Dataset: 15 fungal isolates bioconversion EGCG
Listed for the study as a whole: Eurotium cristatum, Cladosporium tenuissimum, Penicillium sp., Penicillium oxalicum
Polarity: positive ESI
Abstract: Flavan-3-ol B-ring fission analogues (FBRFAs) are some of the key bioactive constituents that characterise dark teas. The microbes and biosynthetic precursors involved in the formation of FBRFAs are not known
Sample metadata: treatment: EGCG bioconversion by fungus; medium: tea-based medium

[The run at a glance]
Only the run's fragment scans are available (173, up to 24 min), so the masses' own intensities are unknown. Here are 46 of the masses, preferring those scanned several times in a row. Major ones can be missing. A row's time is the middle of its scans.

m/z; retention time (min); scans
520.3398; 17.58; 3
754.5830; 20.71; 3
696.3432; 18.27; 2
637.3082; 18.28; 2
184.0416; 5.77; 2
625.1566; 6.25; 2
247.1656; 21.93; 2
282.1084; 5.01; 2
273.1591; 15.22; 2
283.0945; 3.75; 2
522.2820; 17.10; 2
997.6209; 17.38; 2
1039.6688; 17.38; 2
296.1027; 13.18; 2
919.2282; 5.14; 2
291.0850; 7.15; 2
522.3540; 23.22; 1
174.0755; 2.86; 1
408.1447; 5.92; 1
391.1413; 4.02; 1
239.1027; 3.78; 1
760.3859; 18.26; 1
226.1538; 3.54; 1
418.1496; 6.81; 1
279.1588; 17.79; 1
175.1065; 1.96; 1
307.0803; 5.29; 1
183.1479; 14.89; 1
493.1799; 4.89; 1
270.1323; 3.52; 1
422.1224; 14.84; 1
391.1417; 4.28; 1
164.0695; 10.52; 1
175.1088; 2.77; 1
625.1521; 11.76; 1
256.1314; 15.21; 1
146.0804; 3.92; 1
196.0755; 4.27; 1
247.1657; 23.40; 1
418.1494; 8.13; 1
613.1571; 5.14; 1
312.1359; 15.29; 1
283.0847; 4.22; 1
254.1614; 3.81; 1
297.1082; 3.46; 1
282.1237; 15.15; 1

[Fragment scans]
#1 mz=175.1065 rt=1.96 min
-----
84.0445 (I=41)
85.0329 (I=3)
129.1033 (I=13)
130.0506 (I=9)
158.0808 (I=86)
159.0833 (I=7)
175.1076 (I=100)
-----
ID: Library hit: Theanine; C7H14N2O3; [M+H]+; CCNC(=O)CCC(N)C(=O)O. Ambiguous: N-Alpha-Acetyl-Ornithine (CC(=O)NC(CCCN)C(=O)O) fits too.
Fragment ions:
175.1076 C7H15N2O3+ precursor
158.0808 C7H12NO3+ (loss of NH3)
130.0506 C5H8NO3+ (loss of C2H7N)
84.0445 C4H6NO+ (loss of C3H9NO2)

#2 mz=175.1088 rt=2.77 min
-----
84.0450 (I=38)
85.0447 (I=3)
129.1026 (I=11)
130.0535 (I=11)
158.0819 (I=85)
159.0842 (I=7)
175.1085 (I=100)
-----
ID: [M+H]+, C7H14N2O3, C(CC(=O)NCC)C(N)C(=O)O, Theanine [level 2] Alternative with the same formula: N-Alpha-Acetyl-Ornithine (CC(=O)NC(CCCN)C(=O)O).
Fragment ions:
175.1085 C7H15N2O3+ precursor
129.1026 C6H13N2O+ (loss of CH2O2)
84.0450 C4H6NO+ (loss of C3H9NO2)

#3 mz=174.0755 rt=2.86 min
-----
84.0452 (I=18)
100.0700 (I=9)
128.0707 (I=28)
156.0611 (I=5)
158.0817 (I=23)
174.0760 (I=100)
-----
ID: C7H12NO4+; most likely C7H11NO4 as [M+H]+. No structure assigned. Likely class: Carboxylic acids and derivatives.
Chance of each structure for C7H11NO4 [M+H]+:
0.24 2-(ethylideneamino)pentanedioic acid, CC=NC(CCC(=O)O)C(=O)O
0.09 ACPD, NC1(C(=O)O)CCC(C(=O)O)C1
0.07 2-amino-3-[(2S)-5-oxooxolan-2-yl]propanoic acid, NC(CC1CCC(=O)O1)C(=O)O
0.60 none of these
Fragment ions:
174.0760 C7H12NO4+ precursor
128.0707 C6H10NO2+ (loss of CH2O2)
84.0452 C4H6NO+ (loss of C3H6O3)

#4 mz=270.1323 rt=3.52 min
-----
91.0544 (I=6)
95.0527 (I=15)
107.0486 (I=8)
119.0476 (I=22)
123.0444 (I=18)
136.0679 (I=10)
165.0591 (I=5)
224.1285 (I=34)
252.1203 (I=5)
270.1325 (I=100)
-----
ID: C13H20NO5+; most likely C13H19NO5 as [M+H]+. No structure assigned. Likely class: Carboxylic acids and derivatives.
Chance of each structure for C13H19NO5 [M+H]+:
0.19 O=C(O)C(Cc1ccc(O)cc1)N(CCO)CCO (in silico)
0.81 none of these
Fragment ions:
270.1325 C13H20NO5+ precursor
252.1203 C13H18NO4+ (loss of H2O)
224.1285 C12H18NO3+ (loss of CH2O2)
123.0444 C7H7O2+
119.0476 C8H7O+
107.0486 C7H7O+
91.0544 C7H7+

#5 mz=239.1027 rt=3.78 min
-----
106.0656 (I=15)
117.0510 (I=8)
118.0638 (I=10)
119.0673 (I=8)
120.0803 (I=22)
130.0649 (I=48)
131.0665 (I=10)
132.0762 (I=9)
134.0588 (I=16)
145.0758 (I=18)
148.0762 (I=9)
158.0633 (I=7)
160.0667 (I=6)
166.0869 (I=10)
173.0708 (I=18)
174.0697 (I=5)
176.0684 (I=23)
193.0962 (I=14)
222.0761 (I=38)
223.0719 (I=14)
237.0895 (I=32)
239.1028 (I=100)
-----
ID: C11H15N2O4+; most likely C11H14N2O4 as [M+H]+. No structure assigned. Likely class: Carboxylic acids and derivatives.
Chance of each structure for C11H14N2O4 [M+H]+:
0.29 2-amino-3-[2-(carboxymethylamino)phenyl]propanoic acid, NC(Cc1ccccc1NCC(=O)O)C(=O)O
0.71 none of these
Fragment ions:
239.1028 C11H15N2O4+ precursor
223.0719 C10H11N2O4+ (loss of CH4)
222.0761 C11H12NO4+ (loss of NH3)
193.0962 C10H13N2O2+ (loss of CH2O2)
176.0684 C10H10NO2+ (loss of CH5NO2)
173.0708 C10H9N2O+
166.0869 C9H12NO2+ (loss of C2H3NO2)
148.0762 C9H10NO+ (loss of C2H5NO3)
145.0758 C9H9N2+ (loss of C2H6O4)
134.0588 C8H8NO+
130.0649 C9H8N+
120.0803 C8H10N+
118.0638 C8H8N+
106.0656 C7H8N+

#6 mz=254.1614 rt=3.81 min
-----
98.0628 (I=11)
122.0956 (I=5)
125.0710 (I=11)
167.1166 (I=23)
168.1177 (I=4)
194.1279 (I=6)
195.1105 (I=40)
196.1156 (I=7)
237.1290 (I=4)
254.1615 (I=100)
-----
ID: Tentatively Verpacamide A, NC(N)=NCCCC1NC(=O)C2CCCN2C1=O or a related isomer (C11H19N5O2, [M+H]+).
Fragment ions:
254.1615 C11H20N5O2+ precursor
195.1105 C10H15N2O2+ (loss of CH5N3)
194.1279 C10H16N3O+ (loss of CH4N2O)
167.1166 C9H15N2O+ (loss of C2H5N3O)
125.0710 C6H9N2O+
122.0956 C8H12N+

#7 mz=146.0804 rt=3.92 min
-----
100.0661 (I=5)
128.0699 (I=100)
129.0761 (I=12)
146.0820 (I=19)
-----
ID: C6H12NO3+; most likely C6H11NO3 as [M+H]+. No structure assigned.
Fragment ions:
146.0820 C6H12NO3+ precursor
128.0699 C6H10NO2+ (loss of H2O)

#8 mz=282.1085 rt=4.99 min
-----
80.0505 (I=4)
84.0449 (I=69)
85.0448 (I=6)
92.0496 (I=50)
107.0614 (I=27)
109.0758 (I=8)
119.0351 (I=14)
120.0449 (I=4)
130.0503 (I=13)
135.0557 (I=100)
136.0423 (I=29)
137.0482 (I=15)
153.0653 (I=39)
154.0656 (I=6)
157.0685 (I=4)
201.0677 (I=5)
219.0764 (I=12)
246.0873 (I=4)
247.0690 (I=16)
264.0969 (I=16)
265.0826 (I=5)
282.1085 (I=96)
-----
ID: C12H16N3O5+; most likely C12H15N3O5 as [M+H]+. No structure assigned. Likely class: Carboxylic acids and derivatives.
Chance of each structure for C12H15N3O5 [M+H]+:
0.15 N2-gamma-Glutamyl-p-hydrazinobenzoic acid, NC(CCC(=O)NNc1ccc(C(=O)O)cc1)C(=O)O
0.15 NNc1ccc(C(=O)NC(CCC(=O)O)C(=O)O)cc1 (in silico)
0.09 Anthglutin, NC(CCC(=O)NNc1ccccc1C(=O)O)C(=O)O
0.61 none of these
Fragment ions:
282.1085 C12H16N3O5+ precursor
265.0826 C12H13N2O5+ (loss of NH3)
264.0969 C12H14N3O4+ (loss of H2O)
247.0690 C12H11N2O4+ (loss of H2O + NH3)
246.0873 C12H12N3O3+ (loss of 2 H2O)
219.0764 C11H11N2O3+ (loss of CH5NO2)
153.0653 C7H9N2O2+
135.0557 C7H7N2O+
130.0503 C5H8NO3+
120.0449 C7H6NO+
109.0758 C6H9N2+
107.0614 C6H7N2+
92.0496 C6H6N+
84.0449 C4H6NO+

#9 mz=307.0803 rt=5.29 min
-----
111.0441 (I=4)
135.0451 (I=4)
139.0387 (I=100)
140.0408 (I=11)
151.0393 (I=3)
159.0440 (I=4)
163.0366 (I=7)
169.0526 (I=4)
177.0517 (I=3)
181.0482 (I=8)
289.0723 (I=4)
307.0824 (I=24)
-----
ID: Putatively Epigallocatechin (C15H14O7, [M+H]+): Oc1cc(O)c2c(c1)OC(c1cc(O)c(O)c(O)c1)C(O)C2. (Flavonoids).
Fragment ions:
307.0824 C15H15O7+ precursor
181.0482 C9H9O4+ (*C1Oc2cc(O)cc(O)c2CC1O)
177.0517 C10H9O3+
163.0366 C9H7O3+
159.0440 C10H7O2+
151.0393 C8H7O3+
139.0387 C7H7O3+
111.0441 C6H7O2+

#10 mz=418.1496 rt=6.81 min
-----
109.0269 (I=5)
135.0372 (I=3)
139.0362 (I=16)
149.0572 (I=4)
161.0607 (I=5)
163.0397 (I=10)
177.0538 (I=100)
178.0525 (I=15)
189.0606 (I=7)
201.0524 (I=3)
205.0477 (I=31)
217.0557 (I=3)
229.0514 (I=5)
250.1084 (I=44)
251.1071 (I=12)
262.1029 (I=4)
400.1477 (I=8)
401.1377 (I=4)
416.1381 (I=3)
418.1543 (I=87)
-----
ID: [M+H]+, C21H23NO8, CCN1C(=O)CCC1c1c(O)cc(O)c2c1OC(c1cc(O)c(O)c(O)c1)C(O)C2, N-ethyl-2-pyrrolidinone substituted flavan-3-ols (three hydroxy groups on B-ring) [level 2]. (Phenylpropanoids and polyketides > Flavonoids).
Fragment ions:
251.1071 C17H15O2+
250.1084 C13H16NO4+
205.0477 C11H9O4+
201.0524 C12H9O3+
177.0538 C10H9O3+
149.0572 C9H9O2+

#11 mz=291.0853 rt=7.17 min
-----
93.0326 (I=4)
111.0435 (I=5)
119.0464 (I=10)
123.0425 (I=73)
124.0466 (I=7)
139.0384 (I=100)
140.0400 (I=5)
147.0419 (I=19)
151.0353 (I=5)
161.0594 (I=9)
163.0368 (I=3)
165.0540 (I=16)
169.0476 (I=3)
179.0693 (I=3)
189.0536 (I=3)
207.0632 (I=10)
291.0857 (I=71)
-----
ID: [M+H]+, C15H14O6, c1c(O)cc(O)c2c1OC(c1ccc(O)c(O)c1)C(O)C2, epicatechin [level 2] Ambiguous: 3`,4,4`,5,7-Pentahydroxyflavan (Oc1cc(O)c2c(c1)OC(c1ccc(O)c(O)c1)CC2O) fits too. Compound class: Phenylpropanoids and polyketides > Flavonoids.
Fragment ions:
291.0857 C15H15O6+ precursor
207.0632 C11H11O4+ (loss of C4H4O2)
189.0536 C11H9O3+
179.0693 C10H11O3+
165.0540 C9H9O3+
163.0368 C9H7O3+
161.0594 C10H9O2+
147.0419 C9H7O2+
139.0384 C7H7O3+
123.0425 C7H7O2+
111.0435 C6H7O2+

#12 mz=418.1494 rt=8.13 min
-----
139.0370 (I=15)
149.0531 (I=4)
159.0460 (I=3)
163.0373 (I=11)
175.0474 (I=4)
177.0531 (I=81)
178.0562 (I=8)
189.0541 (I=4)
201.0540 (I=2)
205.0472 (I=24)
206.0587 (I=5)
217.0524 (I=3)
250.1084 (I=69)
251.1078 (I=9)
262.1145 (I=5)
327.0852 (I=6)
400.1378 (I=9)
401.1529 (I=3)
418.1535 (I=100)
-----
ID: Putatively N-ethyl-2-pyrrolidinone substituted flavan-3-ols (three hydroxy groups on B-ring) (C21H23NO8, [M+H]+): CCN1C(=O)CCC1c1c(O)cc(O)c2c1OC(c1cc(O)c(O)c(O)c1)C(O)C2. (Phenylpropanoids and polyketides / Flavonoids).
Fragment ions:
250.1084 C13H16NO4+
205.0472 C11H9O4+
201.0540 C12H9O3+
189.0541 C11H9O3+
177.0531 C10H9O3+
163.0373 C9H7O3+
139.0370 C7H7O3+

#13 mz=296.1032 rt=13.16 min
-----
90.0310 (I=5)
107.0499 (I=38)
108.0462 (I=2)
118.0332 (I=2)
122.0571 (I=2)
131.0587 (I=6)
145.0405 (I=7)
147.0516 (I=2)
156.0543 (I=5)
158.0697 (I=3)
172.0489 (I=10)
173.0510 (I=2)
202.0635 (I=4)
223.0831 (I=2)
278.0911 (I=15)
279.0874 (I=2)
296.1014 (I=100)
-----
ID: [M+H]+ of C16H13N3O3, probably Penipanoid A, O=C(O)c1ccccc1-n1ncnc1Cc1ccc(O)cc1.
Chance of each structure for C16H13N3O3 [M+H]+:
0.72 Penipanoid A, O=C(O)c1ccccc1-n1ncnc1Cc1ccc(O)cc1
0.28 none of these
Fragment ions:
296.1014 C16H14N3O3+ precursor
278.0911 C16H12N3O2+ (loss of H2O)
223.0831 C14H11N2O+ (loss of C2H3NO2)
202.0635 C15H8N+ (loss of CH6N2O3)
172.0489 C9H6N3O+
158.0697 C9H8N3+
156.0543 C9H6N3+
131.0587 C8H7N2+
107.0499 C7H7O+ hydroxybenzyl

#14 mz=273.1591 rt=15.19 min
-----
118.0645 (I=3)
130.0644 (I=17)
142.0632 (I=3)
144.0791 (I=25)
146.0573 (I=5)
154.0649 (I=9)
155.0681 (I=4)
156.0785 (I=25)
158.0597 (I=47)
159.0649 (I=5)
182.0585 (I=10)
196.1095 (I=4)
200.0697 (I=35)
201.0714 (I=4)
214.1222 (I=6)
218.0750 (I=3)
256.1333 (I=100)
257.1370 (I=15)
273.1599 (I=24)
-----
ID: C16H21N2O2+; most likely C16H20N2O2 as [M+H]+. No structure assigned. Likely class: Indoles and derivatives.
Chance of each structure for C16H20N2O2 [M+H]+:
0.15 7-(3-methylbut-2-enyl)-tryptophan, CC(C)=CCc1cccc2c(CC(N)C(=O)O)c[nH]c12
0.15 CC(C)=CCc1cccc2[nH]cc(CC(N)C(=O)O)c12
0.70 none of these
Fragment ions:
273.1599 C16H21N2O2+ precursor
256.1333 C16H18NO2+ (loss of NH3)
214.1222 C14H16NO+ (loss of C2H5NO)
200.0697 C12H10NO2+ (loss of C4H11N)
158.0597 C10H8NO+
156.0785 C11H10N+
154.0649 C11H8N+
144.0791 C10H10N+
130.0644 C9H8N+

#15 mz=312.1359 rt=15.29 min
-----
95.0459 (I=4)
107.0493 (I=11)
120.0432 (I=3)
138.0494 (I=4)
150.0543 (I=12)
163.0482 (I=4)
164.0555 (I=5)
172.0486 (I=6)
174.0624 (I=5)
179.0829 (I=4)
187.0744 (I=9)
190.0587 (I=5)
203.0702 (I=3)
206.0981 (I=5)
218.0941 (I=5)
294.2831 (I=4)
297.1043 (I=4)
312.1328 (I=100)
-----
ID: [M+H]+ of C17H17N3O3; best candidate, uncertain: Chrysotriazole A, COc1ccc(-n2ncnc2Cc2ccc(O)cc2)c(OC)c1.
Fragment ions:
312.1328 C17H18N3O3+ precursor
218.0941 C16H12N+ (loss of CH6N2O3)
203.0702 C12H11O3+
190.0587 C9H8N3O2+
187.0744 C12H11O2+
179.0829 C14H11+
172.0486 C9H6N3O+
163.0482 C8H7N2O2+
150.0543 C8H8NO2+
120.0432 C7H6NO+
107.0493 C7H7O+

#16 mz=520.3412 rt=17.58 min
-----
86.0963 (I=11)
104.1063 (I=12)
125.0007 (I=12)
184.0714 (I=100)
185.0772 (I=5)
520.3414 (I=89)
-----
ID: lysophosphatidylcholine; LPC 18:2; C26H50NO7P; [M+H]+. The chain is known only by its carbons and double bonds.
Fragment ions:
520.3414 C26H51NO7P+ precursor
184.0714 C5H15NO4P+
104.1063 C5H14NO+
86.0963 C5H12N+

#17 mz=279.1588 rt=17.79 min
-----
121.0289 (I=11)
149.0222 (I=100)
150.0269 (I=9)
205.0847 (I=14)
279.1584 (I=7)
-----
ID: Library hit: Dibutyl phthalate; C16H22O4; [M+H]+; CCCCOC(=O)c1ccccc1C(=O)OCCCC. The spectrum does not separate it from Diisobutyl phthalate (CC(C)COC(=O)c1ccccc1C(=O)OCC(C)C).
Fragment ions:
279.1584 C16H23O4+ precursor
205.0847 C12H13O3+ (loss of C4H10O)
149.0222 C8H5O3+
121.0289 C7H5O2+

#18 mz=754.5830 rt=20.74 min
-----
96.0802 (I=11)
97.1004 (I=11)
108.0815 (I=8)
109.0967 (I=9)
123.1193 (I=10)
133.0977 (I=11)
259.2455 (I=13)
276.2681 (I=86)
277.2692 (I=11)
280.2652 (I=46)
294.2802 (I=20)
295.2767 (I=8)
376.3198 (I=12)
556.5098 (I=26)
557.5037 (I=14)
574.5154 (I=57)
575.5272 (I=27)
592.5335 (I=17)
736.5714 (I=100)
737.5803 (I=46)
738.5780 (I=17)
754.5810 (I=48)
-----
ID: C43H80NO9+; most likely C43H79NO9 as [M+H]+. No structure assigned.
Fragment ions:
754.5810 C43H80NO9+ precursor
736.5714 C43H78NO8+ (loss of H2O)
574.5154 C37H68NO3+
557.5037 C41H65+
556.5098 C37H66NO2+
376.3198 C24H42NO2+
294.2802 C19H36NO+
276.2681 C19H34N+
108.0815 C7H10N+
97.1004 C7H13+
96.0802 C6H10N+

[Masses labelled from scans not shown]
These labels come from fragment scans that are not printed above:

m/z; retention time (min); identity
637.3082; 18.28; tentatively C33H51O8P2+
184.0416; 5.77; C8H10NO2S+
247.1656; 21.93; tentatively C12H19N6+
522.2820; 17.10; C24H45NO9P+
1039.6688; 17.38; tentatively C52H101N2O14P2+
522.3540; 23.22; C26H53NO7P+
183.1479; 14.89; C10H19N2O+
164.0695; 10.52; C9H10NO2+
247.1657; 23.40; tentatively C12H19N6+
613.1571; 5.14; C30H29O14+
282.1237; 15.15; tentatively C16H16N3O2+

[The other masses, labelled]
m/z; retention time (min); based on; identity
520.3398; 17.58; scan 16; LPC 18:2, C26H50NO7P [M+H]+
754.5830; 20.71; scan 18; probably C43H79NO9 [M+H]+
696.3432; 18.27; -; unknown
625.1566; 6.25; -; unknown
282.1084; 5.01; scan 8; probably C12H15N3O5 [M+H]+
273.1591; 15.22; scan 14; probably C16H20N2O2 [M+H]+
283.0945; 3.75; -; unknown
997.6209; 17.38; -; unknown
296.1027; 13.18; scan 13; likely Penipanoid A, C16H13N3O3 [M+H]+
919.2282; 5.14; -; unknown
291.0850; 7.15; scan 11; putatively epicatechin or an isomer, C15H14O6 [M+H]+
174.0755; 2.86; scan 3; probably C7H11NO4 [M+H]+
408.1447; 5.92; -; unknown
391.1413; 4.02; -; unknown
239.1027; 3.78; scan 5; probably C11H14N2O4 [M+H]+
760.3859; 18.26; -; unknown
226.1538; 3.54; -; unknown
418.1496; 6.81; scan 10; putatively N-ethyl-2-pyrrolidinone substituted flavan-3-ols (three hydroxy groups on B-ring), C21H23NO8 [M+H]+
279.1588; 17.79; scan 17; putatively Dibutyl phthalate or an isomer, C16H22O4 [M+H]+, usually a lab contaminant
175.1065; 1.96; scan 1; putatively Theanine or an isomer, C7H14N2O3 [M+H]+
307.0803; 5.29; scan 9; putatively Epigallocatechin, C15H14O7 [M+H]+
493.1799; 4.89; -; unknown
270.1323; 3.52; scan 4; probably C13H19NO5 [M+H]+
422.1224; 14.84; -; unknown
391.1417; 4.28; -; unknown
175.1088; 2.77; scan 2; putatively Theanine or an isomer, C7H14N2O3 [M+H]+
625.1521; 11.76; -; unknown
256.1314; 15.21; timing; probably [M+H-NH3]+ of the molecule that gives 273.1591 (C16H20N2O2)
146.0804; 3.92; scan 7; probably C6H11NO3 [M+H]+
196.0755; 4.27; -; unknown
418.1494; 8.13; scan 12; putatively N-ethyl-2-pyrrolidinone substituted flavan-3-ols (three hydroxy groups on B-ring), C21H23NO8 [M+H]+
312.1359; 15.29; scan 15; tentatively Chrysotriazole A, C17H17N3O3 [M+H]+
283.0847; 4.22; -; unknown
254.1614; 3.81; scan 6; tentatively Verpacamide A or an isomer, C11H19N5O2 [M+H]+
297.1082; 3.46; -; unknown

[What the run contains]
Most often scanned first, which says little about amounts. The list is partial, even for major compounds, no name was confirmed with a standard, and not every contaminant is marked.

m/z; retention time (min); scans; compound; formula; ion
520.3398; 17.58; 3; LPC 18:2; C26H50NO7P; [M+H]+
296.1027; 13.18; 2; likely Penipanoid A; C16H13N3O3; [M+H]+
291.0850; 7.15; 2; putatively epicatechin or an isomer; C15H14O6; [M+H]+
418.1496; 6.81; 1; putatively N-ethyl-2-pyrrolidinone substituted flavan-3-ols (three hydroxy groups on B-ring); C21H23NO8; [M+H]+
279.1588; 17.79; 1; putatively Dibutyl phthalate or an isomer, usually a lab contaminant; C16H22O4; [M+H]+
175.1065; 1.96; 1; putatively Theanine or an isomer; C7H14N2O3; [M+H]+
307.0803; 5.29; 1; putatively Epigallocatechin; C15H14O7; [M+H]+
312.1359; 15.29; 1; tentatively Chrysotriazole A; C17H17N3O3; [M+H]+
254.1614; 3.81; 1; tentatively Verpacamide A or an isomer; C11H19N5O2; [M+H]+